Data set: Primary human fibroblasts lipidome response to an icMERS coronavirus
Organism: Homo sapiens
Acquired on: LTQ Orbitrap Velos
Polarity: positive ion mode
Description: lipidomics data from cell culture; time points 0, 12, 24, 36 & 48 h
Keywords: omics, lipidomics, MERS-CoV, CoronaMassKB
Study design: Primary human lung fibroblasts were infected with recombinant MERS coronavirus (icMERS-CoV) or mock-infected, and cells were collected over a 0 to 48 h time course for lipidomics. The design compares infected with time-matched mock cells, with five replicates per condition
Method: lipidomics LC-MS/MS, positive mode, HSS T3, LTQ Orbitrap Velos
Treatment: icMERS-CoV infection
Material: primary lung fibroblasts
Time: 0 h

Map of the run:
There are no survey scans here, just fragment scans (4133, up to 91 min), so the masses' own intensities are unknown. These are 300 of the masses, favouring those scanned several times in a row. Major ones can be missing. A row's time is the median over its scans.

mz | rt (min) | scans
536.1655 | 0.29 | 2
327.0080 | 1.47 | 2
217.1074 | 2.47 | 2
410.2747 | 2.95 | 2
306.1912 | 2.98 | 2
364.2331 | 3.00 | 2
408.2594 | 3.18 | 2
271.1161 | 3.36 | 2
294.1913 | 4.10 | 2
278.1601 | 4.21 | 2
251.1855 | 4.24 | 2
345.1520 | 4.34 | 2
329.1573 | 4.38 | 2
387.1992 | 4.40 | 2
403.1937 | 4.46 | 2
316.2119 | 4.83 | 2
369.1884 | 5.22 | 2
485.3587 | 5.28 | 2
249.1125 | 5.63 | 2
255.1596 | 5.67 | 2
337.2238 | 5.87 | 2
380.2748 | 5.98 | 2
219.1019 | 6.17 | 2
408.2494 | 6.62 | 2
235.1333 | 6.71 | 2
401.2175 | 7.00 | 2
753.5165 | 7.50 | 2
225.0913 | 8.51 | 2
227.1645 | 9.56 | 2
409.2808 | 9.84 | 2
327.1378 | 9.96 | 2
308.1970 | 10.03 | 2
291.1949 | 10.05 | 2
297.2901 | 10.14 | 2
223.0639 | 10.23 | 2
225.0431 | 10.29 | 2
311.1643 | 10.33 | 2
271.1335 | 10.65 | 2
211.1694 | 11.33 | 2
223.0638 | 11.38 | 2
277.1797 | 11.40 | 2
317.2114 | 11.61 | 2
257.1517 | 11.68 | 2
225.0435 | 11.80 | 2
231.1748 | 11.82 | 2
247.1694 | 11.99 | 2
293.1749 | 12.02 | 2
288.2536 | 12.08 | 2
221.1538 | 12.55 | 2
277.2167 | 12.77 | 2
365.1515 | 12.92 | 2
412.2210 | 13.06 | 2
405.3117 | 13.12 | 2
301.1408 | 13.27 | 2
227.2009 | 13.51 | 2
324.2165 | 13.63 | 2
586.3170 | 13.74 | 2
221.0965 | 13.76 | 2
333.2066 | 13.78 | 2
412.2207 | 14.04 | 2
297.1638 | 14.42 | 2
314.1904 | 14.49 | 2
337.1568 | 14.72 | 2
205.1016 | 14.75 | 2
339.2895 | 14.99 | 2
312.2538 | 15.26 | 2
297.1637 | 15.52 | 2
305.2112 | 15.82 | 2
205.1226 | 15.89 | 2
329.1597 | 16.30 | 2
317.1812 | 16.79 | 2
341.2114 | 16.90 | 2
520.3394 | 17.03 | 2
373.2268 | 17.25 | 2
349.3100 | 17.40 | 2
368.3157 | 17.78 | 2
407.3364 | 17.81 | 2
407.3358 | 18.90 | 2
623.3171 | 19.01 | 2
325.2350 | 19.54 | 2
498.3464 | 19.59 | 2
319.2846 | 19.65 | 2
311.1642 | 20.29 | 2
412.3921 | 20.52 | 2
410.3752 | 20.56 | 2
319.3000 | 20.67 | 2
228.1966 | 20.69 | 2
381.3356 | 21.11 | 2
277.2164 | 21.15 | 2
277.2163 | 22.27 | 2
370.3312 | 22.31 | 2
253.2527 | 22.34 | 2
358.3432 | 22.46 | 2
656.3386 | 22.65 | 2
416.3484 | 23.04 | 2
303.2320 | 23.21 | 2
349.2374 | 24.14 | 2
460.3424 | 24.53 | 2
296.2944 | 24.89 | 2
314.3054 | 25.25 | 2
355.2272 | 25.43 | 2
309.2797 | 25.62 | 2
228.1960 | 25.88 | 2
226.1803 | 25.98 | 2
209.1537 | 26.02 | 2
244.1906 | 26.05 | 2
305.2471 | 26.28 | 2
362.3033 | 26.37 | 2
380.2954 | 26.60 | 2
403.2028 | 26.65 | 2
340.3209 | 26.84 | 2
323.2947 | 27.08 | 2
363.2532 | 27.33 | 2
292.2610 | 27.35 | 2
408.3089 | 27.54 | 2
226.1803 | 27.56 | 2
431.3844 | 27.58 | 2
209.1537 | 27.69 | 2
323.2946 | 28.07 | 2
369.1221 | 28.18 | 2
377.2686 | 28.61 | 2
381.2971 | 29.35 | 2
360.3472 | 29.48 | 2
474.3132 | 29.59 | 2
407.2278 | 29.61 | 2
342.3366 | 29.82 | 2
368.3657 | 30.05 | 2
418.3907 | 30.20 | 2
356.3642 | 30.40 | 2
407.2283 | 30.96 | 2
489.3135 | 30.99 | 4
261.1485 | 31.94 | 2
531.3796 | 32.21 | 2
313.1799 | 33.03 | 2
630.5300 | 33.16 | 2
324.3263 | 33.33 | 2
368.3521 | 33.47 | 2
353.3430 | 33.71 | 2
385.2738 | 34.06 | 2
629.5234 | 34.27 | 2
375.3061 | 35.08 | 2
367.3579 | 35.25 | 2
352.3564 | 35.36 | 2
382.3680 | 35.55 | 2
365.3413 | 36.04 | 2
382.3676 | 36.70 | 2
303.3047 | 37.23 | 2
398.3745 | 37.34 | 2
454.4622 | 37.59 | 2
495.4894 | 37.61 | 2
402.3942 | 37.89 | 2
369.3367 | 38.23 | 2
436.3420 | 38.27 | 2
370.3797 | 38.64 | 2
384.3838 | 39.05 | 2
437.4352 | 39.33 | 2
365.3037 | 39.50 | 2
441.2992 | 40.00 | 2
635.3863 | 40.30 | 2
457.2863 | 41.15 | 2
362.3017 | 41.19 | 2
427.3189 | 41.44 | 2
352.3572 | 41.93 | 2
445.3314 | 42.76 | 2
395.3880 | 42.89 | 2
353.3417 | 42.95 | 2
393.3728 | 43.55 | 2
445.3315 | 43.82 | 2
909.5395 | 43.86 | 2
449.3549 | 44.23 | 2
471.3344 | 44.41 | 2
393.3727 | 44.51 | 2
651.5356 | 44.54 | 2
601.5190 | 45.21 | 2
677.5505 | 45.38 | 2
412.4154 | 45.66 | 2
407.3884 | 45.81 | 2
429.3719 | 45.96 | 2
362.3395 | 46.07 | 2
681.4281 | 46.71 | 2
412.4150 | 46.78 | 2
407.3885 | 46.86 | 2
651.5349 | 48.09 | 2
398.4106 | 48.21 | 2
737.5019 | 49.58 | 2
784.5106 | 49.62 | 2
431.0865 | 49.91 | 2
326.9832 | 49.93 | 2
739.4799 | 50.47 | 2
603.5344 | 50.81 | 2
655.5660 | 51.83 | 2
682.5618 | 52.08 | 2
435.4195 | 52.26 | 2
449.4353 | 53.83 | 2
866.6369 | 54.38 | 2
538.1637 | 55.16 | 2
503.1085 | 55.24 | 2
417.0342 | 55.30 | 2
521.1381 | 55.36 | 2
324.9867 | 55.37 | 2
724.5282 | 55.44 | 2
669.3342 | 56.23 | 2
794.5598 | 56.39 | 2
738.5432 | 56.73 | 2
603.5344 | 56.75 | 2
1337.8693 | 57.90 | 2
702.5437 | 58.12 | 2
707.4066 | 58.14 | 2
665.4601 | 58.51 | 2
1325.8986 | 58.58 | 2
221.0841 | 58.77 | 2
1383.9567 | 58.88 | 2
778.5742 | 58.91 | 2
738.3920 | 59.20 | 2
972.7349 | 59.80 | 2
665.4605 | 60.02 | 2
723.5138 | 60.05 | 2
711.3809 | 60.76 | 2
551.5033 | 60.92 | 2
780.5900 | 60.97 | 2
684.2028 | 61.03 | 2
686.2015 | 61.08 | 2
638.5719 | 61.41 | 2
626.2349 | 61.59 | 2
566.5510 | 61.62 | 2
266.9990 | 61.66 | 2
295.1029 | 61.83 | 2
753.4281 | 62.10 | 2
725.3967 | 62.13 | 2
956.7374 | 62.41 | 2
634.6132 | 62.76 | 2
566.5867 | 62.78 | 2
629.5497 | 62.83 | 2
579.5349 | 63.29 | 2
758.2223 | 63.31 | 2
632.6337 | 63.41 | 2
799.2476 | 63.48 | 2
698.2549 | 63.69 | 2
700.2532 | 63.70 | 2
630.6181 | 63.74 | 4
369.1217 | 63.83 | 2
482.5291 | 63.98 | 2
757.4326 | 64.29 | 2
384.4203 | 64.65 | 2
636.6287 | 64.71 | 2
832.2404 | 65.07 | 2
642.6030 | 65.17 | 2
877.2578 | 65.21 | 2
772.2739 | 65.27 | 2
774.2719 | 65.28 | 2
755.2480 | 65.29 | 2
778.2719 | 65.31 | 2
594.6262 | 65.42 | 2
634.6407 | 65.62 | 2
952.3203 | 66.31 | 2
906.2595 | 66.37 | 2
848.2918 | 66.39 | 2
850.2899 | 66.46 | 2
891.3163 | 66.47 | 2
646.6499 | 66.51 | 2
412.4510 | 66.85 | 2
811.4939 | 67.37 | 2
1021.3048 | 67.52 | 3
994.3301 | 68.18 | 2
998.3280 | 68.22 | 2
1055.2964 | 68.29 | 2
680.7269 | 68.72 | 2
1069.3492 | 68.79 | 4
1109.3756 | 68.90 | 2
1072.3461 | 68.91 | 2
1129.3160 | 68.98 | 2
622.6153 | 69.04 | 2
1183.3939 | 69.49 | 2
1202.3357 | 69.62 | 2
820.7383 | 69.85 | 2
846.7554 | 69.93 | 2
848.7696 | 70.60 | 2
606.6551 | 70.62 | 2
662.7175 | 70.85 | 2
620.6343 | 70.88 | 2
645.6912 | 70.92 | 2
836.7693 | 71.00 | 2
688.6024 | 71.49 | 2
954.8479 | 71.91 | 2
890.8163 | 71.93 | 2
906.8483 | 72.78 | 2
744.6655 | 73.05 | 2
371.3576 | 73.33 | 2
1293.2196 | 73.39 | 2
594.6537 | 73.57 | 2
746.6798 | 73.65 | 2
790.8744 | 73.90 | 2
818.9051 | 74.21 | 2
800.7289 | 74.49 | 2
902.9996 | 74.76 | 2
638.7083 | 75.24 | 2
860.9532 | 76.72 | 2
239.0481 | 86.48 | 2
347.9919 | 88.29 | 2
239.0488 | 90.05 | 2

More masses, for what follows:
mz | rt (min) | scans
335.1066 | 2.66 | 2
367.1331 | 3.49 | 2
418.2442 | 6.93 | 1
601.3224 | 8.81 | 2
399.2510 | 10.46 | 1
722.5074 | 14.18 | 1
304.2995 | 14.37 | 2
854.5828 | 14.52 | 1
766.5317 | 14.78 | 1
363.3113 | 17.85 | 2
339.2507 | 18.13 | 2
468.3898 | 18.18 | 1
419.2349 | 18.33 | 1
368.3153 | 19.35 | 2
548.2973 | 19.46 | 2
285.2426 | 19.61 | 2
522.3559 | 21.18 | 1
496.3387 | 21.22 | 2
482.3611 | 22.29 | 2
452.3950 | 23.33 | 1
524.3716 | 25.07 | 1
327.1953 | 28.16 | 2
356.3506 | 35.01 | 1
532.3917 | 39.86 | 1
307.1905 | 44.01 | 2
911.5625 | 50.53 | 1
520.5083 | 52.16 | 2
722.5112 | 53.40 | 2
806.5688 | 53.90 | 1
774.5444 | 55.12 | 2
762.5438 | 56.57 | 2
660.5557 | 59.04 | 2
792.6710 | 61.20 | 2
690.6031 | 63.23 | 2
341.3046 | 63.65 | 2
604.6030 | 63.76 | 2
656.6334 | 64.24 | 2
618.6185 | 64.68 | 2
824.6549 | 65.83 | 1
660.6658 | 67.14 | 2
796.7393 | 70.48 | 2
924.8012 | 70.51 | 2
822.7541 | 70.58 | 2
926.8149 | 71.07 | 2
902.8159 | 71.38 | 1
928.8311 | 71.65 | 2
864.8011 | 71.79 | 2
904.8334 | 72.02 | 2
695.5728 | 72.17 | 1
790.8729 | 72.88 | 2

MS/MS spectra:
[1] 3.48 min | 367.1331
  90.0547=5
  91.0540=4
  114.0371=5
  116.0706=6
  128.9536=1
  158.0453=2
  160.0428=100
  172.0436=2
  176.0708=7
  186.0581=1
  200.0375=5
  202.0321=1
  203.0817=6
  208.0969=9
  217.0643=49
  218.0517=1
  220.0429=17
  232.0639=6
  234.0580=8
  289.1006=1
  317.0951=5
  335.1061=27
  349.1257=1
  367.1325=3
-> [M+H]+ of C17H22N2O5S, probably COC(=O)C(NC(=O)Cc1ccccc1)C1NC(C(=O)O)C(C)(C)S1. Class: Carboxylic acids and derivatives.
Ranked candidates for C17H22N2O5S [M+H]+: COC(=O)C(NC(=O)Cc1ccccc1)C1NC(C(=O)O)C(C)(C)S1, p=0.72 | none of these, p=0.28
Peaks: m/z 90.0547 C3H8NO2+ | m/z 114.0371 C5H8NS+ | m/z 116.0706 C5H10NO2+ | m/z 160.0428 C6H10NO2S+ (piece *C1NC(C(=O)O)C(C)(C)S1) | m/z 176.0708 C10H10NO2+ | m/z 200.0375 C8H10NO3S+ | m/z 203.0817 C11H11N2O2+ | m/z 208.0969 C11H14NO3+ (piece *C(NC(=O)Cc1ccccc1)C(=O)OC) | m/z 220.0429 C11H10NO2S+ | m/z 232.0639 C9H14NO4S+ (piece *C(C(=O)OC)C1NC(C(=O)O)C(C)(C)S1) | m/z 234.0580 C12H12NO2S+ | m/z 317.0951 C16H17N2O3S+ | m/z 335.1061 C16H19N2O4S+ (loss of CH4O) | m/z 367.1325 C17H23N2O5S+ (precursor)

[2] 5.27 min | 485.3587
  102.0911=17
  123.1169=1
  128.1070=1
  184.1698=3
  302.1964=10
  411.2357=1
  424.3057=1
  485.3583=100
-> [M+H]+ of C26H48N2O6, probably CC1(C)CC(OC(=O)CCC(=O)OC2CC(C)(C)N(CCO)C(C)(C)C2)CC(C)(C)N1CCO.
Ranked candidates for C26H48N2O6 [M+H]+: CC1(C)CC(OC(=O)CCC(=O)OC2CC(C)(C)N(CCO)C(C)(C)C2)CC(C)(C)N1CCO, p=0.71 | CCON1C(C)(C)CC(OC(=O)CCC(=O)OC2CC(C)(C)N(OCC)C(C)(C)C2)CC1(C)C, p=0.04 | none of these, p=0.25
Peaks: m/z 102.0911 C5H12NO+ | m/z 123.1169 C9H15+ | m/z 128.1070 C7H14NO+ | m/z 184.1698 C11H22NO+ (piece *C1CC(C)(C)N(CCO)C(C)(C)C1) | m/z 302.1964 C15H28NO5+ (piece *OC(=O)CCC(=O)OC1CC(C)(C)N(CCO)C(C)(C)C1) | m/z 424.3057 C24H42NO5+ (loss of C2H7NO) | m/z 485.3583 C26H49N2O6+ (precursor)

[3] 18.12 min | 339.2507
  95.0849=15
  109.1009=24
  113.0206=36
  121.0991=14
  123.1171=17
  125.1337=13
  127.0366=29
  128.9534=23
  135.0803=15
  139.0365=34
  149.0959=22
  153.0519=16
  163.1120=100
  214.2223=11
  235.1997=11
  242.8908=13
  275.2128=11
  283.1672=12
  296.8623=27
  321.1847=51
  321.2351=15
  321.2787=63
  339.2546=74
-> Likely 9,10-Dihydroxystearic acid, CCCCCCCCC(O)C(O)CCCCCCCC(=O)O or a close isomer (C18H36O4, [M+Na]+).
Ranked candidates for C18H36O4 [M+Na]+: 9,10-Dihydroxystearic acid, CCCCCCCCC(O)C(O)CCCCCCCC(=O)O, p=0.11 | none of these, p=0.89
Peaks: m/z 95.0849 C7H11+ | m/z 109.1009 C8H13+ | m/z 113.0206 C3H6NaO3+ | m/z 123.1171 C9H15+ | m/z 127.0366 C4H8NaO3+ | m/z 135.0803 C9H11O+ | m/z 139.0365 C5H8NaO3+ | m/z 149.0959 C10H13O+ | m/z 153.0519 C6H10NaO3+ | m/z 163.1120 C11H15O+ | m/z 339.2546 C18H36NaO4+ (precursor)

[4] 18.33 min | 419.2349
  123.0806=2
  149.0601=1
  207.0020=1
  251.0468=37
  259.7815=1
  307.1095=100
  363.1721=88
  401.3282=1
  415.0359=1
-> [M+H]+ of C24H35O4P; a weak lead is CC(C)(C)c1ccc(OP(=O)(O)Oc2ccccc2C(C)(C)C)c(C(C)(C)C)c1 or something close to it. Class: Organic phosphoric acids and derivatives.
Ranked candidates for C24H35O4P [M+H]+: CC(C)(C)c1ccc(OP(=O)(O)Oc2ccccc2C(C)(C)C)c(C(C)(C)C)c1, p=0.11 | CC(C)(C)c1ccc(OP(=O)(O)Oc2ccc(C(C)(C)C)cc2C(C)(C)C)cc1 (in silico), p=0.05 | none of these, p=0.84
Peaks: m/z 251.0468 C12H12O4P+ | m/z 307.1095 C16H20O4P+ | m/z 363.1721 C20H28O4P+ (loss of C4H8)

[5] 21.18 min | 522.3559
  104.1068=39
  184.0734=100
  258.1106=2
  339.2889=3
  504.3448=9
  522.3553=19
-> lysophosphatidylcholine; LPC 18:1; C26H52NO7P; [M+H]+.
Peaks: m/z 104.1068 C5H14NO+ | m/z 184.0734 C5H15NO4P+ | m/z 504.3448 C26H51NO6P+ (loss of H2O) | m/z 522.3553 C26H53NO7P+ (precursor)

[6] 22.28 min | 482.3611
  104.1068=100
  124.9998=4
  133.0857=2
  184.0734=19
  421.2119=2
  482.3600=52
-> Likely the lipid LPC O-16:0 (C24H52NO6P, [M+H]+).
Peaks: m/z 104.1068 C5H14NO+ | m/z 184.0734 C5H15NO4P+ | m/z 482.3600 C24H53NO6P+ (precursor)

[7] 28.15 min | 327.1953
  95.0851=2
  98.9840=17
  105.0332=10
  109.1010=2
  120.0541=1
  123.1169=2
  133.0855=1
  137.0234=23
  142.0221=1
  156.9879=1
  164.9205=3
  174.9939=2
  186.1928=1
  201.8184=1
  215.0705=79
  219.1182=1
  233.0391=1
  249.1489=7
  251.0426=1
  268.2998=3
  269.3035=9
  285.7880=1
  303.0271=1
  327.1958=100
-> Octabenzone, CCCCCCCCOc1ccc(C(=O)c2ccccc2)c(O)c1 or a close isomer (C21H26O3, [M+H]+).
Ranked candidates for C21H26O3 [M+H]+: Octabenzone, CCCCCCCCOc1ccc(C(=O)c2ccccc2)c(O)c1, p=0.46 | none of these, p=0.54
Peaks: m/z 105.0332 C7H5O+ | m/z 137.0234 C7H5O3+ | m/z 215.0705 C13H11O3+ | m/z 249.1489 C15H21O3+ (loss of C6H6) | m/z 327.1958 C21H27O3+ (precursor)

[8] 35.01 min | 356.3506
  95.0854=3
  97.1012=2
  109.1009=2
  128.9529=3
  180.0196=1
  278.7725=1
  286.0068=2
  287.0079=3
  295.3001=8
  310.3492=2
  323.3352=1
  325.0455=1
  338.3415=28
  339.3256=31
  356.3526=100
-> Formula C22H45NO2, ion [M+H]+. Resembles Arachidoyl Ethanolamide (CCCCCCCCCCCCCCCCCCCC(=O)NCCO) but not peak for peak; possibly an isomer. Shorthand NAE 20:0. Chain isomers are possible.
Peaks: m/z 95.0854 C7H11+ | m/z 97.1012 C7H13+ | m/z 109.1009 C8H13+ | m/z 295.3001 C20H39O+ (loss of C2H7NO) | m/z 338.3415 C22H44NO+ (loss of H2O) | m/z 339.3256 C22H43O2+ (loss of NH3) | m/z 356.3526 C22H46NO2+ (precursor)

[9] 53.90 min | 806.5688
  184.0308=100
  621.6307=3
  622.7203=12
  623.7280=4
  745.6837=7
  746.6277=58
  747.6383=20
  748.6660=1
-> Likely the lipid PC 38:6 (C46H80NO8P, [M+H]+).

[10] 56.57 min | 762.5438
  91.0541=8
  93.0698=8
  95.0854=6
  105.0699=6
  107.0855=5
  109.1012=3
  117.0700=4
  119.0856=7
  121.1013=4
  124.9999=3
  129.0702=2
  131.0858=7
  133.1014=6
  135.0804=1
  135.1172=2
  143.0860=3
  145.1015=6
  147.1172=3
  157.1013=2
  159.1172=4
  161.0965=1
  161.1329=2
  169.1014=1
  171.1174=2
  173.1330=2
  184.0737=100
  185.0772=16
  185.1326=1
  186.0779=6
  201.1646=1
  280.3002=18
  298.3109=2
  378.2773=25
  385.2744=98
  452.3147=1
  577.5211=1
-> [M+H]+ of PC O-36:7, C44H76NO7P (rule-based lipid annotation).
Peaks: m/z 91.0541 C7H7+ | m/z 93.0698 C7H9+ | m/z 95.0854 C7H11+ | m/z 105.0699 C8H9+ | m/z 107.0855 C8H11+ | m/z 117.0700 C9H9+ | m/z 119.0856 C9H11+ | m/z 121.1013 C9H13+ | m/z 131.0858 C10H11+ | m/z 133.1014 C10H13+ | m/z 145.1015 C11H13+ | m/z 184.0737 C5H15NO4P+ | m/z 280.3002 C19H38N+ | m/z 385.2744 C25H37O3+

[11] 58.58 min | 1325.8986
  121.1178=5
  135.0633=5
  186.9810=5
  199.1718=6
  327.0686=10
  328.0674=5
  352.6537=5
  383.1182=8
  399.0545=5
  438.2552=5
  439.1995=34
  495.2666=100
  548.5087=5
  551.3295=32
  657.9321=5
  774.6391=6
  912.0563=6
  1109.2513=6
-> [2M+H]+ of C42H63O4P, probably Tris(2,4-di-tert-butylphenyl)phosphate, CC(C)(C)c1ccc(OP(=O)(Oc2ccc(C(C)(C)C)cc2C(C)(C)C)Oc2ccc(C(C)(C)C)cc2C(C)(C)C)c(C(C)(C)C)c1. This ion alone may not settle the call.
Peaks: m/z 399.0545 C20H17O5P2+ | m/z 439.1995 C19H37O7P2+

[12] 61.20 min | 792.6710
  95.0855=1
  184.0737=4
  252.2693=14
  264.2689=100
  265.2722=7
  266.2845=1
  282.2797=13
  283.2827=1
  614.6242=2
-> Tentatively the lipid HexCer 42:2;O2 (C48H91NO8, [M+H-H2O]+).
Peaks: m/z 252.2693 C17H34N+ | m/z 264.2689 C18H34N+ | m/z 282.2797 C18H36NO+

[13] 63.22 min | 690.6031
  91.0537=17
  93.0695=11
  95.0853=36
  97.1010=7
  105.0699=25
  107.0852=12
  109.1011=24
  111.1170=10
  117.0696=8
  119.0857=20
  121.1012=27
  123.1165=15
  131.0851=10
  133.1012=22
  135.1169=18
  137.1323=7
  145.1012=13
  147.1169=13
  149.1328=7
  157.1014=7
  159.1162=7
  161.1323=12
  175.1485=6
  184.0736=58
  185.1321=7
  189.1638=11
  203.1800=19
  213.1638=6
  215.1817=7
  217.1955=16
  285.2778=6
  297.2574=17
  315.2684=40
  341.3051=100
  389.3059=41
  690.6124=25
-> Lipid DG 18:0_22:4 (C43H76O5, [M+NH4]+), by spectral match.
Peaks: m/z 91.0537 C7H7+ | m/z 93.0695 C7H9+ | m/z 95.0853 C7H11+ | m/z 97.1010 C7H13+ | m/z 105.0699 C8H9+ | m/z 107.0852 C8H11+ | m/z 109.1011 C8H13+ | m/z 111.1170 C8H15+ | m/z 117.0696 C9H9+ | m/z 119.0857 C9H11+ | m/z 121.1012 C9H13+ | m/z 123.1165 C9H15+ | m/z 131.0851 C10H11+ | m/z 133.1012 C10H13+ | m/z 135.1169 C10H15+ | m/z 137.1323 C10H17+ | m/z 145.1012 C11H13+ | m/z 147.1169 C11H15+ | m/z 149.1328 C11H17+ | m/z 157.1014 C12H13+ | m/z 159.1162 C12H15+ | m/z 161.1323 C12H17+ | m/z 175.1485 C13H19+ | m/z 185.1321 C14H17+ | m/z 189.1638 C14H21+ | m/z 203.1800 C15H23+ | m/z 213.1638 C16H21+ | m/z 217.1955 C16H25+ | m/z 285.2778 C18H37O2+ | m/z 297.2574 C22H33+ | m/z 315.2684 C22H35O+ | m/z 341.3051 C21H41O3+ | m/z 389.3059 C25H41O3+

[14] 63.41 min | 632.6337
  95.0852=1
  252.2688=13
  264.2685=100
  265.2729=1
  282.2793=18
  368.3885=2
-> The fragments point to ceramide: Cer 18:1;O2/24:0, C42H83NO3, [M+H-H2O]+. Double-bond positions are not determined.
Peaks: m/z 252.2688 C17H34N+ | m/z 264.2685 C18H34N+ | m/z 282.2793 C18H36NO+

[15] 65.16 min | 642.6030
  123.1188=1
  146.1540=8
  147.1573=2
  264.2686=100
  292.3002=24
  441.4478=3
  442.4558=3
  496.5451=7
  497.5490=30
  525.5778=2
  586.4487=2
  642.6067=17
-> Likely the lipid Cer 39:0;O4 (C39H79NO5, [M+H]+).
Peaks: m/z 146.1540 C8H20NO+ | m/z 264.2686 C18H34N+ | m/z 292.3002 C20H38N+ | m/z 496.5451 C33H70NO+ | m/z 642.6067 C39H80NO5+ (precursor)

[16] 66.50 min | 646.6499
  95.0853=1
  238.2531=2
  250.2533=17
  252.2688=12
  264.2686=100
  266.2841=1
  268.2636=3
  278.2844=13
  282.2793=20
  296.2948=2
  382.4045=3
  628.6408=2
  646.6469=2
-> ceramide; Cer 18:1;O2/25:0; C43H85NO3; [M+H-H2O]+. Double-bond positions are not determined.
Peaks: m/z 250.2533 C17H32N+ | m/z 252.2688 C17H34N+ | m/z 264.2686 C18H34N+ | m/z 278.2844 C19H36N+ | m/z 282.2793 C18H36NO+ | m/z 646.6469 C43H84NO2+ (precursor)

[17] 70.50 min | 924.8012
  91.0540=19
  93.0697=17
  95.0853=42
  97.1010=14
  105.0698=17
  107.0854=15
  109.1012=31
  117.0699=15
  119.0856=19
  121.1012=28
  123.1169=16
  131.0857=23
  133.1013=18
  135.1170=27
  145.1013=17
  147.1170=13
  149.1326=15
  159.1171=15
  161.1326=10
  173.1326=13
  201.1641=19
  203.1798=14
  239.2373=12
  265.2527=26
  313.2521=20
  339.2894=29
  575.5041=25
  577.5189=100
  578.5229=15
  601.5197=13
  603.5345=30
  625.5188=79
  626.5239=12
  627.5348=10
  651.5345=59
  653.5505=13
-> [M+NH4]+ of TG 56:6, C59H102O6 (rule-based lipid annotation).
Peaks: m/z 91.0540 C7H7+ | m/z 93.0697 C7H9+ | m/z 95.0853 C7H11+ | m/z 97.1010 C7H13+ | m/z 105.0698 C8H9+ | m/z 107.0854 C8H11+ | m/z 109.1012 C8H13+ | m/z 117.0699 C9H9+ | m/z 119.0856 C9H11+ | m/z 121.1012 C9H13+ | m/z 123.1169 C9H15+ | m/z 131.0857 C10H11+ | m/z 133.1013 C10H13+ | m/z 135.1170 C10H15+ | m/z 145.1013 C11H13+ | m/z 147.1170 C11H15+ | m/z 149.1326 C11H17+ | m/z 159.1171 C12H15+ | m/z 161.1326 C12H17+ | m/z 173.1326 C13H17+ | m/z 201.1641 C15H21+ | m/z 203.1798 C15H23+ | m/z 239.2373 C16H31O+ | m/z 265.2527 C18H33O+ | m/z 313.2521 C22H33O+ | m/z 339.2894 C21H39O3+ | m/z 575.5041 C37H67O4+ | m/z 577.5189 C37H69O4+ | m/z 601.5197 C39H69O4+ | m/z 603.5345 C39H71O4+ | m/z 625.5188 C41H69O4+ | m/z 627.5348 C41H71O4+ | m/z 651.5345 C43H71O4+ | m/z 653.5505 C43H73O4+

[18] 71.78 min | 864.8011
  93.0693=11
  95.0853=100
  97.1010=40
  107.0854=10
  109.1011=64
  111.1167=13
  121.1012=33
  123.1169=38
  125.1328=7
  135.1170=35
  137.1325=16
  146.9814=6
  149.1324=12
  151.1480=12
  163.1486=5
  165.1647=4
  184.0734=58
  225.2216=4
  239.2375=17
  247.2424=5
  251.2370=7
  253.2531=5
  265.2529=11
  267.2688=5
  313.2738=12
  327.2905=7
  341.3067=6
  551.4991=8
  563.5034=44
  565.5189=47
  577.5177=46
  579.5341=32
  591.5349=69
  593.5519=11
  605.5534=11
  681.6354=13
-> Lipid: TG 51:1 (C54H102O6, [M+NH4]+).
Peaks: m/z 93.0693 C7H9+ | m/z 95.0853 C7H11+ | m/z 97.1010 C7H13+ | m/z 107.0854 C8H11+ | m/z 109.1011 C8H13+ | m/z 111.1167 C8H15+ | m/z 121.1012 C9H13+ | m/z 123.1169 C9H15+ | m/z 125.1328 C9H17+ | m/z 135.1170 C10H15+ | m/z 137.1325 C10H17+ | m/z 149.1324 C11H17+ | m/z 151.1480 C11H19+ | m/z 163.1486 C12H19+ | m/z 165.1647 C12H21+ | m/z 225.2216 C15H29O+ | m/z 239.2375 C16H31O+ | m/z 247.2424 C18H31+ | m/z 251.2370 C17H31O+ | m/z 253.2531 C17H33O+ | m/z 265.2529 C18H33O+ | m/z 267.2688 C18H35O+ | m/z 313.2738 C19H37O3+ | m/z 327.2905 C20H39O3+ | m/z 341.3067 C21H41O3+ | m/z 563.5034 C36H67O4+ | m/z 565.5189 C36H69O4+ | m/z 577.5177 C37H69O4+ | m/z 579.5341 C37H71O4+ | m/z 591.5349 C38H71O4+ | m/z 593.5519 C38H73O4+ | m/z 605.5534 C39H73O4+

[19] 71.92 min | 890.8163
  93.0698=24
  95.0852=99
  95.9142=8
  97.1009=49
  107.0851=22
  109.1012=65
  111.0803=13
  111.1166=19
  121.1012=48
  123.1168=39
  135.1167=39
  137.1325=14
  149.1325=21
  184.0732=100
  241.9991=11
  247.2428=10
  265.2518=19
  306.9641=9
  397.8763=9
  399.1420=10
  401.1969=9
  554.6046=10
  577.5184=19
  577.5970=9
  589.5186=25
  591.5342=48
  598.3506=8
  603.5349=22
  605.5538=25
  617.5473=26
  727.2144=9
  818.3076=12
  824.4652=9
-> Lipid: TG 53:2 (C56H104O6, [M+NH4]+).
Peaks: m/z 93.0698 C7H9+ | m/z 95.0852 C7H11+ | m/z 97.1009 C7H13+ | m/z 107.0851 C8H11+ | m/z 109.1012 C8H13+ | m/z 111.0803 C7H11O+ | m/z 111.1166 C8H15+ | m/z 121.1012 C9H13+ | m/z 123.1168 C9H15+ | m/z 135.1167 C10H15+ | m/z 137.1325 C10H17+ | m/z 149.1325 C11H17+ | m/z 247.2428 C18H31+ | m/z 265.2518 C18H33O+ | m/z 577.5184 C37H69O4+ | m/z 589.5186 C38H69O4+ | m/z 591.5342 C38H71O4+ | m/z 603.5349 C39H71O4+ | m/z 617.5473 C40H73O4+

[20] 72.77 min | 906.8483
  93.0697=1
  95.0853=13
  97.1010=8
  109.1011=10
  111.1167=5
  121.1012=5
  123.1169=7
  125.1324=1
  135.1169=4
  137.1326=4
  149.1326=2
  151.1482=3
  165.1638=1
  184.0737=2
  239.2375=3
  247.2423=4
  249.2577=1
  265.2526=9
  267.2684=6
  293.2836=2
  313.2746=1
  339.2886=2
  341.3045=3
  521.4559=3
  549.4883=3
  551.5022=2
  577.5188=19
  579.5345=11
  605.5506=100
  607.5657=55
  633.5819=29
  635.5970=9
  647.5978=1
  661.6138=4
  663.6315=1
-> triacylglycerol; TG 54:1; C57H108O6; [M+NH4]+.
Peaks: m/z 95.0853 C7H11+ | m/z 97.1010 C7H13+ | m/z 109.1011 C8H13+ | m/z 111.1167 C8H15+ | m/z 121.1012 C9H13+ | m/z 123.1169 C9H15+ | m/z 135.1169 C10H15+ | m/z 265.2526 C18H33O+ | m/z 267.2684 C18H35O+ | m/z 577.5188 C37H69O4+ | m/z 579.5345 C37H71O4+ | m/z 605.5506 C39H73O4+ | m/z 607.5657 C39H75O4+ | m/z 633.5819 C41H77O4+ | m/z 635.5970 C41H79O4+

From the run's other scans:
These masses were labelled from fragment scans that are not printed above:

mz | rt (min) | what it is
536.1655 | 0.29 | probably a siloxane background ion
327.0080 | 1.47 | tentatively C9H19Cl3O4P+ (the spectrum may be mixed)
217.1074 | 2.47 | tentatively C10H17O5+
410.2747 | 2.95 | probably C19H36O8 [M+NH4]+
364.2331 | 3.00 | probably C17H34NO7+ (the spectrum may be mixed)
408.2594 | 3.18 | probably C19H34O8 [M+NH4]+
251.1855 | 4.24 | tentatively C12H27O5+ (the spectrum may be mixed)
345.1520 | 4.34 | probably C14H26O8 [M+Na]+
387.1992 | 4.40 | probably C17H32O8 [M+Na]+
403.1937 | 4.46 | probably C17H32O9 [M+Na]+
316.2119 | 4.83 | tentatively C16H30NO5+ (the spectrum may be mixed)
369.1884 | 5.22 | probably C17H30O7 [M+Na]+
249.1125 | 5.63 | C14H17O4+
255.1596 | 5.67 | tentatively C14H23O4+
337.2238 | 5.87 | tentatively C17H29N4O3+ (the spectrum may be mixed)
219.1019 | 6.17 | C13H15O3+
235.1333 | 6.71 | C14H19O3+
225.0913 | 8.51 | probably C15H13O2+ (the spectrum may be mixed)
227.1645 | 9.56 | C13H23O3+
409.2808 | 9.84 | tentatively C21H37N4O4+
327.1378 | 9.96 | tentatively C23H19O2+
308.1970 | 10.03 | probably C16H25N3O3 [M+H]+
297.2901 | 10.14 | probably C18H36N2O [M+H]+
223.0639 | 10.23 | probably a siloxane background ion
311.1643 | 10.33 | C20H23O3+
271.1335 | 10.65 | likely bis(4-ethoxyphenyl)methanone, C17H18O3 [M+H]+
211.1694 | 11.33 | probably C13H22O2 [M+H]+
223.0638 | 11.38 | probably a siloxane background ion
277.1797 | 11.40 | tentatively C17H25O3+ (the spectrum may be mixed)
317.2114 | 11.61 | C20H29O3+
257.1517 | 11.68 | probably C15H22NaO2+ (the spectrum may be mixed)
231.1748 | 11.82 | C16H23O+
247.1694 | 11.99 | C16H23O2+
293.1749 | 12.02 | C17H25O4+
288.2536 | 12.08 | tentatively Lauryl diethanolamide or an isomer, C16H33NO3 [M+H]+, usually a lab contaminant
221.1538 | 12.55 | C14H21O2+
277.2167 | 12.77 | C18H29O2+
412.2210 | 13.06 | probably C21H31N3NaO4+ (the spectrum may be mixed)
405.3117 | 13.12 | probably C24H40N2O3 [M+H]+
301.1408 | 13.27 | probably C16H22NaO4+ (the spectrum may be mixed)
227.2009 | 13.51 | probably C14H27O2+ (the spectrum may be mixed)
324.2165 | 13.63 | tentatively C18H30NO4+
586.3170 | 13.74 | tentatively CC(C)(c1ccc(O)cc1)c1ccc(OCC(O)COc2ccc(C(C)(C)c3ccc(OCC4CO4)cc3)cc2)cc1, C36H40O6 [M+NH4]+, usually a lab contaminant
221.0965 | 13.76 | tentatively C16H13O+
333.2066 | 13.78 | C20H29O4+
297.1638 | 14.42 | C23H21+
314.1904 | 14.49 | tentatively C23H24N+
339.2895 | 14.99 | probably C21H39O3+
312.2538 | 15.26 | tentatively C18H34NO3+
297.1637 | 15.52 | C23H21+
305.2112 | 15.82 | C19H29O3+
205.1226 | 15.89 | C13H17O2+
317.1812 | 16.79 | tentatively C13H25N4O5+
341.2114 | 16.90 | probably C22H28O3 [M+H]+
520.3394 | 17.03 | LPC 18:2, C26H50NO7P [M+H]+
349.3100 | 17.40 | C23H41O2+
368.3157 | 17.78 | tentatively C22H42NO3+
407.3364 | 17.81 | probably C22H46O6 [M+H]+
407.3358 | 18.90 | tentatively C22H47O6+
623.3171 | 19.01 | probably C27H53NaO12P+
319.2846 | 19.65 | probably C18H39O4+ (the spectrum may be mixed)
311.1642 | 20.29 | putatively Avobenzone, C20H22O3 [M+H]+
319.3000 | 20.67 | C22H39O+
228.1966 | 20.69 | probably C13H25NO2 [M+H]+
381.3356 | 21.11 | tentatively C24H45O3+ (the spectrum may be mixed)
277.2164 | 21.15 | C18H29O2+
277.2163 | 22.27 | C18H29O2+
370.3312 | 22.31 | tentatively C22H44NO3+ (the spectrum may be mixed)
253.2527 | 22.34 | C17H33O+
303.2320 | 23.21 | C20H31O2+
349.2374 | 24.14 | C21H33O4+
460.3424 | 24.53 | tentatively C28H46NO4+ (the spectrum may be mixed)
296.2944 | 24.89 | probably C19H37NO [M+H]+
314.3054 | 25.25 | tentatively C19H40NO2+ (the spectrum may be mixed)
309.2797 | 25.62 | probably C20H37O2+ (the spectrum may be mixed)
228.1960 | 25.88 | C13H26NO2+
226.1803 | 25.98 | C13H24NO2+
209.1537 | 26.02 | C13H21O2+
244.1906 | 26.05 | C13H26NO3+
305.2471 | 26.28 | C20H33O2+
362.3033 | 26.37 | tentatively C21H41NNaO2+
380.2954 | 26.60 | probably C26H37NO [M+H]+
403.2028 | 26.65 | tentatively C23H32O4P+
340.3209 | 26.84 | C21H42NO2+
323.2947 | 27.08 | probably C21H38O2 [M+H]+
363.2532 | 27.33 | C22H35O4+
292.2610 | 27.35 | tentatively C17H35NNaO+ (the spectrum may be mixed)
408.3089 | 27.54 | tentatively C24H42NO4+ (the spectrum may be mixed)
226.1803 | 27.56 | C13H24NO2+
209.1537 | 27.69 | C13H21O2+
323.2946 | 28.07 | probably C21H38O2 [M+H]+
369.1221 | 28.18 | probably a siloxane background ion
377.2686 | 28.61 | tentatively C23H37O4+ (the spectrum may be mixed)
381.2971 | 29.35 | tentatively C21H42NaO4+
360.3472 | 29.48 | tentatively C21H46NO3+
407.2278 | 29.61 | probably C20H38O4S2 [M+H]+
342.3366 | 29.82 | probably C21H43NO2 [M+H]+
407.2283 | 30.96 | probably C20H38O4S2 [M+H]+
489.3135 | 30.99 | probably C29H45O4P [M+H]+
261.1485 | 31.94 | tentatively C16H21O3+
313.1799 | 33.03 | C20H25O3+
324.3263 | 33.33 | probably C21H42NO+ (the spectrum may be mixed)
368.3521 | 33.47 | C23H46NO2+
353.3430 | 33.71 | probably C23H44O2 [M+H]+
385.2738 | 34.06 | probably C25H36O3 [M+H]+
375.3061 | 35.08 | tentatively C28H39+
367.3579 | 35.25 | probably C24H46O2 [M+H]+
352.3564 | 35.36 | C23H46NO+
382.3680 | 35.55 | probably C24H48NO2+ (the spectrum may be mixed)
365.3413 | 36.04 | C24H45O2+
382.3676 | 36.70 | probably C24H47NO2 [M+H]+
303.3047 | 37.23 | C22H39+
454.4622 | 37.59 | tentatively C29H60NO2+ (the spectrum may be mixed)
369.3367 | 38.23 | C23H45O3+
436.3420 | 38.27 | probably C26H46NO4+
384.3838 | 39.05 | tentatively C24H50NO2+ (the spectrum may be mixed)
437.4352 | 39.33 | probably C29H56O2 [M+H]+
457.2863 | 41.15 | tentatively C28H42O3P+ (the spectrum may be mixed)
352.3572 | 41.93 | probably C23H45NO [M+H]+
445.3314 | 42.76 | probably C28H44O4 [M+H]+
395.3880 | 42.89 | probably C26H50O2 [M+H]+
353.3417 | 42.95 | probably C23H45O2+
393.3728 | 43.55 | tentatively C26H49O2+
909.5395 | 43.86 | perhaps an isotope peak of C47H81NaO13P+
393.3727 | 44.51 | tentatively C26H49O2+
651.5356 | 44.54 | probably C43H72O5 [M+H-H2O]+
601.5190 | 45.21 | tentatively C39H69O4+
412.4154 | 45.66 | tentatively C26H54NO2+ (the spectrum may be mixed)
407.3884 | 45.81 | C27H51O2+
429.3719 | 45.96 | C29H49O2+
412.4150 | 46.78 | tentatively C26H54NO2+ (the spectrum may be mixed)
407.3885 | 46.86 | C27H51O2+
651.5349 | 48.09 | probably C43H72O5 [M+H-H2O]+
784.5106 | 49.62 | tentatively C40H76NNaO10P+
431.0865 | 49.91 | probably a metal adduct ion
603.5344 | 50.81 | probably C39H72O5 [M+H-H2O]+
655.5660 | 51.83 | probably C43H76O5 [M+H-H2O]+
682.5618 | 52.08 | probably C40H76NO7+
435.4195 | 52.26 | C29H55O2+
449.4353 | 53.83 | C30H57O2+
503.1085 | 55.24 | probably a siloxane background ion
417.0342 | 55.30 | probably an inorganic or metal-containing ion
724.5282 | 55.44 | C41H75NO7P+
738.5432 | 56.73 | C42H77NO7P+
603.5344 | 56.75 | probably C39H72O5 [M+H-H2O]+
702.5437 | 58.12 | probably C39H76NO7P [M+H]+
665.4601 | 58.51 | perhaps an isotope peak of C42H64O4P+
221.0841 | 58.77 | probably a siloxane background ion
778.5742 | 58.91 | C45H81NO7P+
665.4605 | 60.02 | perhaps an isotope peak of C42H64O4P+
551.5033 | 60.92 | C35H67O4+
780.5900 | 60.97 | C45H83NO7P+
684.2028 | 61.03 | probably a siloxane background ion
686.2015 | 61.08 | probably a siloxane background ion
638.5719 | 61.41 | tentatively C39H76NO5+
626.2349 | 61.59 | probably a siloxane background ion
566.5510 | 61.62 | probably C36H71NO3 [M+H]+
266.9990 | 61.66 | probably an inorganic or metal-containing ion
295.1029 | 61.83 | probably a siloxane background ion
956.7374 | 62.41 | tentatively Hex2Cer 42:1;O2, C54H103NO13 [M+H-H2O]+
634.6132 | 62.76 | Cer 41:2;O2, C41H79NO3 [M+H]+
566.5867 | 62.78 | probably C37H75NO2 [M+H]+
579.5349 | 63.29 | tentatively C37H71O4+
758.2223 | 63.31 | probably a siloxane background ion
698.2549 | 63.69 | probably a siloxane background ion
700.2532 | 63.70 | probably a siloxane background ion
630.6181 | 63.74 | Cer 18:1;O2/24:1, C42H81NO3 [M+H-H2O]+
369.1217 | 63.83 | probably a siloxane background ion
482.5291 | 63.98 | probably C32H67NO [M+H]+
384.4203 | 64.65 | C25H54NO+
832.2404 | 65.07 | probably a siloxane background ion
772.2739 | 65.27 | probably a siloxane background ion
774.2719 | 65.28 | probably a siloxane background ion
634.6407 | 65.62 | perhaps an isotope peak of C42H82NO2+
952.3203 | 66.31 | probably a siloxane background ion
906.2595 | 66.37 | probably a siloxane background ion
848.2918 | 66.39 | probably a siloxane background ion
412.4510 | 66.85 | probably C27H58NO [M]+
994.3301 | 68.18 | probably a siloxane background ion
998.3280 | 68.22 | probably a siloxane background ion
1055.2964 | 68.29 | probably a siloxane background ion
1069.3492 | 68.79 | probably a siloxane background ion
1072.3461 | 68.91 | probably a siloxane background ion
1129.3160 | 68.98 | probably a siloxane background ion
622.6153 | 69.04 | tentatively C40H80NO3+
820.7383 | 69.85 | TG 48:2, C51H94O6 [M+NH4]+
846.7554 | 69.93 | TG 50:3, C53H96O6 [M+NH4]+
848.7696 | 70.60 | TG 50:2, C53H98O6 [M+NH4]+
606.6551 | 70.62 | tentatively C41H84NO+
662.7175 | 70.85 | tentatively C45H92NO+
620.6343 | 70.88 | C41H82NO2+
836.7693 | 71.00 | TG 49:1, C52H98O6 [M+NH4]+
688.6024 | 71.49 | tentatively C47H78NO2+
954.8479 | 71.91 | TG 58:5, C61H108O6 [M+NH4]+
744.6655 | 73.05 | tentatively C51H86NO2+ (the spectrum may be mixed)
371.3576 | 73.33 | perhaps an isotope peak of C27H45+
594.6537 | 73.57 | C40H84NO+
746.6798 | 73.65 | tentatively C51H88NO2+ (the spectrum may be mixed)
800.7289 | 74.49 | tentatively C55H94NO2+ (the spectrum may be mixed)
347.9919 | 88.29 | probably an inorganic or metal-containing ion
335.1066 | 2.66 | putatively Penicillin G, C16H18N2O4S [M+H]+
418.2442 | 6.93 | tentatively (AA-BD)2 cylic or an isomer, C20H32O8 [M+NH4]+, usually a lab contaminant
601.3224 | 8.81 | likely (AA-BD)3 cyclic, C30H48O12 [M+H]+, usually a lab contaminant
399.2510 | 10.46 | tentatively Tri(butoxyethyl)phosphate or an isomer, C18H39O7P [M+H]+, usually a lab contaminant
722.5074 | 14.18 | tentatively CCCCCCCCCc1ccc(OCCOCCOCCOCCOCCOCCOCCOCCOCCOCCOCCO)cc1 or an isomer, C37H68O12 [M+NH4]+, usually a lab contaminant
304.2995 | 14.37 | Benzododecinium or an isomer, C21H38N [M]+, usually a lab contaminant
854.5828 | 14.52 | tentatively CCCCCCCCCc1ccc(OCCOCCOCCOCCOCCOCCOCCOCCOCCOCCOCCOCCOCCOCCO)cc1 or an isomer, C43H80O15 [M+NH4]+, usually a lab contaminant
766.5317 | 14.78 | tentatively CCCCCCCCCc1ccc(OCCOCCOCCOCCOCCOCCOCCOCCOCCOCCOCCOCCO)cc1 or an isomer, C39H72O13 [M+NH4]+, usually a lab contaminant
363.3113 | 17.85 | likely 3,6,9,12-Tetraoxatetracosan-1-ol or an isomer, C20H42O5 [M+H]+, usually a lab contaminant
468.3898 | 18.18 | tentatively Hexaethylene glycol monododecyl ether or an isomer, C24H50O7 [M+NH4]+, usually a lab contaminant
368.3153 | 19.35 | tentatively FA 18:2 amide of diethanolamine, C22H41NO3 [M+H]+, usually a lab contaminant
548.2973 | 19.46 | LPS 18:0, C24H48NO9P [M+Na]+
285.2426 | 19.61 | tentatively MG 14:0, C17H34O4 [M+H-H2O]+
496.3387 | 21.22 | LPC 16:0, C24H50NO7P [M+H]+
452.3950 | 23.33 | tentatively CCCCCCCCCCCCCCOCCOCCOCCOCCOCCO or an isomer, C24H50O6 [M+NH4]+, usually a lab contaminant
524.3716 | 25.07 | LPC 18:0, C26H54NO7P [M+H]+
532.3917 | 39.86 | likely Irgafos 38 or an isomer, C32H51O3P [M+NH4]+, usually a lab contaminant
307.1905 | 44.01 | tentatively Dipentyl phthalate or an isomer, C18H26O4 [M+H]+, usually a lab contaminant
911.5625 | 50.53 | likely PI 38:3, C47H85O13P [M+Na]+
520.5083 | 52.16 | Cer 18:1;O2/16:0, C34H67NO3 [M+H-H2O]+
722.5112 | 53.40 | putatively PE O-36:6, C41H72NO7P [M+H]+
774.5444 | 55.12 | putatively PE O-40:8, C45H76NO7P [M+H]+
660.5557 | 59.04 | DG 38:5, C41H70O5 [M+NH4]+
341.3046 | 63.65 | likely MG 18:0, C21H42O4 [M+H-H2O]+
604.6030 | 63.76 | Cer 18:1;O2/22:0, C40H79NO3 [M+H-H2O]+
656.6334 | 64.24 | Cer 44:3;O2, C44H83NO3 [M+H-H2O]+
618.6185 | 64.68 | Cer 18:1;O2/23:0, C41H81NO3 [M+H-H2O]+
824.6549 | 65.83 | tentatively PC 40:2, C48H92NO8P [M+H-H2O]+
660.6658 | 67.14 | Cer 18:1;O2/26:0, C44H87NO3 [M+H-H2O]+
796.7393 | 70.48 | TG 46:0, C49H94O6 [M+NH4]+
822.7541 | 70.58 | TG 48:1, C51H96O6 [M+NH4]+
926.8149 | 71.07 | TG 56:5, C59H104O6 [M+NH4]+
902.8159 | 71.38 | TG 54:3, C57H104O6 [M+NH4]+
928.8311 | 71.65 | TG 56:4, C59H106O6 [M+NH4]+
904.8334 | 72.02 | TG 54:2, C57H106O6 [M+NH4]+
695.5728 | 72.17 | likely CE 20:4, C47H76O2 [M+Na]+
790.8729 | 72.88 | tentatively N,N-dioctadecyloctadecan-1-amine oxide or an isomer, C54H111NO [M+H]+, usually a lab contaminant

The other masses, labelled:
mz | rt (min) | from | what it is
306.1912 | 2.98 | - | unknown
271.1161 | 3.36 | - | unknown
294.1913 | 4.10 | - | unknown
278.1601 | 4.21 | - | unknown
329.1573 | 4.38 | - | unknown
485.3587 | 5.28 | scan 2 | likely CC1(C)CC(OC(=O)CCC(=O)OC2CC(C)(C)N(CCO)C(C)(C)C2)CC(C)(C)N1CCO, C26H48N2O6 [M+H]+, usually a lab contaminant
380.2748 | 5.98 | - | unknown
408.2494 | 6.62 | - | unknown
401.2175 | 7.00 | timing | probably [M+H]+ of the molecule that gives 418.2442 (tentatively (AA-BD)2 cylic or an isomer), usually a lab contaminant
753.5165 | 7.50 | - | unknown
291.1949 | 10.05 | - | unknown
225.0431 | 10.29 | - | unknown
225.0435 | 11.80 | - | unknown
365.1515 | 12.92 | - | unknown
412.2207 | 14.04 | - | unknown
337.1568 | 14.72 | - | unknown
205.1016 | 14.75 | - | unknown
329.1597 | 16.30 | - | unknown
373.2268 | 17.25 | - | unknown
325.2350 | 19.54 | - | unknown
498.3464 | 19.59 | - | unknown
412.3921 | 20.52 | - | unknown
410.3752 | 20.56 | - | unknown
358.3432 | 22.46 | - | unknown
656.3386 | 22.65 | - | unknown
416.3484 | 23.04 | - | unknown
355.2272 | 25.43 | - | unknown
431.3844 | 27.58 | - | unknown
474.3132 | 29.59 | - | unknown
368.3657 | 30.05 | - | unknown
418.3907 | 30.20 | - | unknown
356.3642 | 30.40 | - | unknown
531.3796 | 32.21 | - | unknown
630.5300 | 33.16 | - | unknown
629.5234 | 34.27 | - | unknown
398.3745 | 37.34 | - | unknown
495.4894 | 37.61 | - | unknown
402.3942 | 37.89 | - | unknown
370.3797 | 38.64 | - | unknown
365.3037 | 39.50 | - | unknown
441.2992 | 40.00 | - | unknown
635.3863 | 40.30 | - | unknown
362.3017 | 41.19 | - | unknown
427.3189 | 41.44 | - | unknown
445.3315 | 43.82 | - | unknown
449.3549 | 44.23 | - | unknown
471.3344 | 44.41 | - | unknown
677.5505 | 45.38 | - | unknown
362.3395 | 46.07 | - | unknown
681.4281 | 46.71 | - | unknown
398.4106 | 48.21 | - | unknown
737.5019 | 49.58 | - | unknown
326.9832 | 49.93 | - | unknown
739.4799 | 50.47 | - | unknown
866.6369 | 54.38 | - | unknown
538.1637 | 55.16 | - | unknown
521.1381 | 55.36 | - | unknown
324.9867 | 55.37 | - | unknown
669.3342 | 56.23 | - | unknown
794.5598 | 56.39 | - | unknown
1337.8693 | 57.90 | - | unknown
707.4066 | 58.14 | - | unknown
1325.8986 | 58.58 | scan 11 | likely Tris(2,4-di-tert-butylphenyl)phosphate, C42H63O4P [2M+H]+, usually a lab contaminant
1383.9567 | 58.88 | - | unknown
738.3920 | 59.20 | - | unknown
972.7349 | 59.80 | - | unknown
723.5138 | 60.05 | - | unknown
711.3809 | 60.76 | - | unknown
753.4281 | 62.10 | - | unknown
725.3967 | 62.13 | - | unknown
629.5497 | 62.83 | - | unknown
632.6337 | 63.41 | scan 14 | Cer 18:1;O2/24:0, C42H83NO3 [M+H-H2O]+
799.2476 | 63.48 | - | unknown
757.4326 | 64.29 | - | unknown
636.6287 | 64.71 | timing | probably [M+H]+ of the molecule that gives 618.6185 (Cer 18:1;O2/23:0)
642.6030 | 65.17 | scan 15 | likely Cer 39:0;O4, C39H79NO5 [M+H]+
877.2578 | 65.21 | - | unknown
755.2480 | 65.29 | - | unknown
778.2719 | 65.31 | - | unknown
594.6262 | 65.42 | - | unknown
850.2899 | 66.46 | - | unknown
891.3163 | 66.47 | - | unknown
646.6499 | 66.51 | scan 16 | Cer 18:1;O2/25:0, C43H85NO3 [M+H-H2O]+
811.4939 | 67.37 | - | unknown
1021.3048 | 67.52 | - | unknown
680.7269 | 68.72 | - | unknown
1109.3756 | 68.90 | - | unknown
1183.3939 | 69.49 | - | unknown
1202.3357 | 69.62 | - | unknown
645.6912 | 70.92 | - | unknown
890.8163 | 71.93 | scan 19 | TG 53:2, C56H104O6 [M+NH4]+
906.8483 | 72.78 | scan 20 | TG 54:1, C57H108O6 [M+NH4]+
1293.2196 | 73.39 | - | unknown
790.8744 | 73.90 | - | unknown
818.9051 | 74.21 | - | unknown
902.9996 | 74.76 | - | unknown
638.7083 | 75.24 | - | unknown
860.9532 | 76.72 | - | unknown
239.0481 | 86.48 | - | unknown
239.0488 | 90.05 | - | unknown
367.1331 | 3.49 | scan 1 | likely COC(=O)C(NC(=O)Cc1ccccc1)C1NC(C(=O)O)C(C)(C)S1, C17H22N2O5S [M+H]+
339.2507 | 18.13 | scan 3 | likely 9,10-Dihydroxystearic acid or an isomer, C18H36O4 [M+Na]+
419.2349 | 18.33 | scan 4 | tentatively CC(C)(C)c1ccc(OP(=O)(O)Oc2ccccc2C(C)(C)C)c(C(C)(C)C)c1 or an isomer, C24H35O4P [M+H]+, usually a lab contaminant
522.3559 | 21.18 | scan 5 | LPC 18:1, C26H52NO7P [M+H]+
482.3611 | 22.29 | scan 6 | likely LPC O-16:0, C24H52NO6P [M+H]+
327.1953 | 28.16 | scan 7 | Octabenzone or an isomer, C21H26O3 [M+H]+, usually a lab contaminant
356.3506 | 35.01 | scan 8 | tentatively Arachidoyl Ethanolamide or an isomer, C22H45NO2 [M+H]+
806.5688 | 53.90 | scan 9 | likely PC 38:6, C46H80NO8P [M+H]+
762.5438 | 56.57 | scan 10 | PC O-36:7, C44H76NO7P [M+H]+
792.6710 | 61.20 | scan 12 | tentatively HexCer 42:2;O2, C48H91NO8 [M+H-H2O]+
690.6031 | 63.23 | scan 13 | putatively DG 18:0_22:4, C43H76O5 [M+NH4]+
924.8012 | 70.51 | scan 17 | TG 56:6, C59H102O6 [M+NH4]+
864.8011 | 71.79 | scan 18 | TG 51:1, C54H102O6 [M+NH4]+

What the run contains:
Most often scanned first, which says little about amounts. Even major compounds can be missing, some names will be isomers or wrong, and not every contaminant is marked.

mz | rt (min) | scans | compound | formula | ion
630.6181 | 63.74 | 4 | Cer 18:1;O2/24:1 | C42H81NO3 | [M+H-H2O]+
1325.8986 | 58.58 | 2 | likely Tris(2,4-di-tert-butylphenyl)phosphate, usually a lab contaminant | C42H63O4P | [2M+H]+
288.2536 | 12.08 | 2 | tentatively Lauryl diethanolamide or an isomer, usually a lab contaminant | C16H33NO3 | [M+H]+
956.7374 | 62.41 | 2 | tentatively Hex2Cer 42:1;O2 | C54H103NO13 | [M+H-H2O]+
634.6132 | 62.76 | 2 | Cer 41:2;O2 | C41H79NO3 | [M+H]+
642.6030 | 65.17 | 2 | likely Cer 39:0;O4 | C39H79NO5 | [M+H]+
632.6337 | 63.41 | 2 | Cer 18:1;O2/24:0 | C42H83NO3 | [M+H-H2O]+
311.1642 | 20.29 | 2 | putatively Avobenzone | C20H22O3 | [M+H]+
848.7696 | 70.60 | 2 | TG 50:2 | C53H98O6 | [M+NH4]+
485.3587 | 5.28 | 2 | likely CC1(C)CC(OC(=O)CCC(=O)OC2CC(C)(C)N(CCO)C(C)(C)C2)CC(C)(C)N1CCO, usually a lab contaminant | C26H48N2O6 | [M+H]+
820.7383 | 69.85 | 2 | TG 48:2 | C51H94O6 | [M+NH4]+
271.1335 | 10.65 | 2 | likely bis(4-ethoxyphenyl)methanone | C17H18O3 | [M+H]+
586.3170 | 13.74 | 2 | tentatively CC(C)(c1ccc(O)cc1)c1ccc(OCC(O)COc2ccc(C(C)(C)c3ccc(OCC4CO4)cc3)cc2)cc1, usually a lab contaminant | C36H40O6 | [M+NH4]+
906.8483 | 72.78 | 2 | TG 54:1 | C57H108O6 | [M+NH4]+
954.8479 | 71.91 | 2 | TG 58:5 | C61H108O6 | [M+NH4]+
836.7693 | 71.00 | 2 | TG 49:1 | C52H98O6 | [M+NH4]+
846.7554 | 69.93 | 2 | TG 50:3 | C53H96O6 | [M+NH4]+
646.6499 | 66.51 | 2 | Cer 18:1;O2/25:0 | C43H85NO3 | [M+H-H2O]+
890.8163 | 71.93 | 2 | TG 53:2 | C56H104O6 | [M+NH4]+
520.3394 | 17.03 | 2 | LPC 18:2 | C26H50NO7P | [M+H]+
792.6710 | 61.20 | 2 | tentatively HexCer 42:2;O2 | C48H91NO8 | [M+H-H2O]+
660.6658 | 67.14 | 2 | Cer 18:1;O2/26:0 | C44H87NO3 | [M+H-H2O]+
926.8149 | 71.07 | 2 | TG 56:5 | C59H104O6 | [M+NH4]+
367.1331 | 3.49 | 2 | likely COC(=O)C(NC(=O)Cc1ccccc1)C1NC(C(=O)O)C(C)(C)S1 | C17H22N2O5S | [M+H]+
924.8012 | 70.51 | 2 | TG 56:6 | C59H102O6 | [M+NH4]+
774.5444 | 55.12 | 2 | putatively PE O-40:8 | C45H76NO7P | [M+H]+
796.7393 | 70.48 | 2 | TG 46:0 | C49H94O6 | [M+NH4]+
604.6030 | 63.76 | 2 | Cer 18:1;O2/22:0 | C40H79NO3 | [M+H-H2O]+
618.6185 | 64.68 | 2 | Cer 18:1;O2/23:0 | C41H81NO3 | [M+H-H2O]+
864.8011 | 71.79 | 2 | TG 51:1 | C54H102O6 | [M+NH4]+
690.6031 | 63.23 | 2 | putatively DG 18:0_22:4 | C43H76O5 | [M+NH4]+
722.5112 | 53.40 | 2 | putatively PE O-36:6 | C41H72NO7P | [M+H]+
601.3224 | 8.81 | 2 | likely (AA-BD)3 cyclic, usually a lab contaminant | C30H48O12 | [M+H]+
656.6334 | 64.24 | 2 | Cer 44:3;O2 | C44H83NO3 | [M+H-H2O]+
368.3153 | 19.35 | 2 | tentatively FA 18:2 amide of diethanolamine, usually a lab contaminant | C22H41NO3 | [M+H]+
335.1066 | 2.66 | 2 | putatively Penicillin G | C16H18N2O4S | [M+H]+
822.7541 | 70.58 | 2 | TG 48:1 | C51H96O6 | [M+NH4]+
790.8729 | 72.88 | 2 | tentatively N,N-dioctadecyloctadecan-1-amine oxide or an isomer, usually a lab contaminant | C54H111NO | [M+H]+
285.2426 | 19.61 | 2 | tentatively MG 14:0 | C17H34O4 | [M+H-H2O]+
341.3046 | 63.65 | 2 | likely MG 18:0 | C21H42O4 | [M+H-H2O]+
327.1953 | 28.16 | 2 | Octabenzone or an isomer, usually a lab contaminant | C21H26O3 | [M+H]+
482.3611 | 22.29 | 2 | likely LPC O-16:0 | C24H52NO6P | [M+H]+
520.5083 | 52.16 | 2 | Cer 18:1;O2/16:0 | C34H67NO3 | [M+H-H2O]+
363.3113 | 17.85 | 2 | likely 3,6,9,12-Tetraoxatetracosan-1-ol or an isomer, usually a lab contaminant | C20H42O5 | [M+H]+
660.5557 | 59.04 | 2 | DG 38:5 | C41H70O5 | [M+NH4]+
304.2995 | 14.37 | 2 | Benzododecinium or an isomer, usually a lab contaminant | C21H38N | [M]+
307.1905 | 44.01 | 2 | tentatively Dipentyl phthalate or an isomer, usually a lab contaminant | C18H26O4 | [M+H]+
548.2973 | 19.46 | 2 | LPS 18:0 | C24H48NO9P | [M+Na]+
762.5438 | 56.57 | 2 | PC O-36:7 | C44H76NO7P | [M+H]+
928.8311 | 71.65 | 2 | TG 56:4 | C59H106O6 | [M+NH4]+
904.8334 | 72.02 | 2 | TG 54:2 | C57H106O6 | [M+NH4]+
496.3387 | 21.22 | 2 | LPC 16:0 | C24H50NO7P | [M+H]+
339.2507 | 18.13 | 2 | likely 9,10-Dihydroxystearic acid or an isomer | C18H36O4 | [M+Na]+
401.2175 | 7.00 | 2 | tentatively (AA-BD)2 cylic or an isomer, usually a lab contaminant | C20H32O8 | probably [M+H]+
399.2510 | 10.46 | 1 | tentatively Tri(butoxyethyl)phosphate or an isomer, usually a lab contaminant | C18H39O7P | [M+H]+
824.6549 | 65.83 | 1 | tentatively PC 40:2 | C48H92NO8P | [M+H-H2O]+
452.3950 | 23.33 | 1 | tentatively CCCCCCCCCCCCCCOCCOCCOCCOCCOCCO or an isomer, usually a lab contaminant | C24H50O6 | [M+NH4]+
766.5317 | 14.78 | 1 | tentatively CCCCCCCCCc1ccc(OCCOCCOCCOCCOCCOCCOCCOCCOCCOCCOCCOCCO)cc1 or an isomer, usually a lab contaminant | C39H72O13 | [M+NH4]+
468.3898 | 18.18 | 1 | tentatively Hexaethylene glycol monododecyl ether or an isomer, usually a lab contaminant | C24H50O7 | [M+NH4]+
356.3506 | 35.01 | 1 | tentatively Arachidoyl Ethanolamide or an isomer | C22H45NO2 | [M+H]+
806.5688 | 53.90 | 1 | likely PC 38:6 | C46H80NO8P | [M+H]+
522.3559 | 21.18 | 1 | LPC 18:1 | C26H52NO7P | [M+H]+
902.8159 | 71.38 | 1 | TG 54:3 | C57H104O6 | [M+NH4]+
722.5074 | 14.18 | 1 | tentatively CCCCCCCCCc1ccc(OCCOCCOCCOCCOCCOCCOCCOCCOCCOCCOCCO)cc1 or an isomer, usually a lab contaminant | C37H68O12 | [M+NH4]+
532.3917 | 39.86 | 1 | likely Irgafos 38 or an isomer, usually a lab contaminant | C32H51O3P | [M+NH4]+
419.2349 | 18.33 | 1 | tentatively CC(C)(C)c1ccc(OP(=O)(O)Oc2ccccc2C(C)(C)C)c(C(C)(C)C)c1 or an isomer, usually a lab contaminant | C24H35O4P | [M+H]+
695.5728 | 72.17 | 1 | likely CE 20:4 | C47H76O2 | [M+Na]+
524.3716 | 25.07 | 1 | LPC 18:0 | C26H54NO7P | [M+H]+
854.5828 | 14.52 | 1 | tentatively CCCCCCCCCc1ccc(OCCOCCOCCOCCOCCOCCOCCOCCOCCOCCOCCOCCOCCOCCO)cc1 or an isomer, usually a lab contaminant | C43H80O15 | [M+NH4]+
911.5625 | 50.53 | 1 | likely PI 38:3 | C47H85O13P | [M+Na]+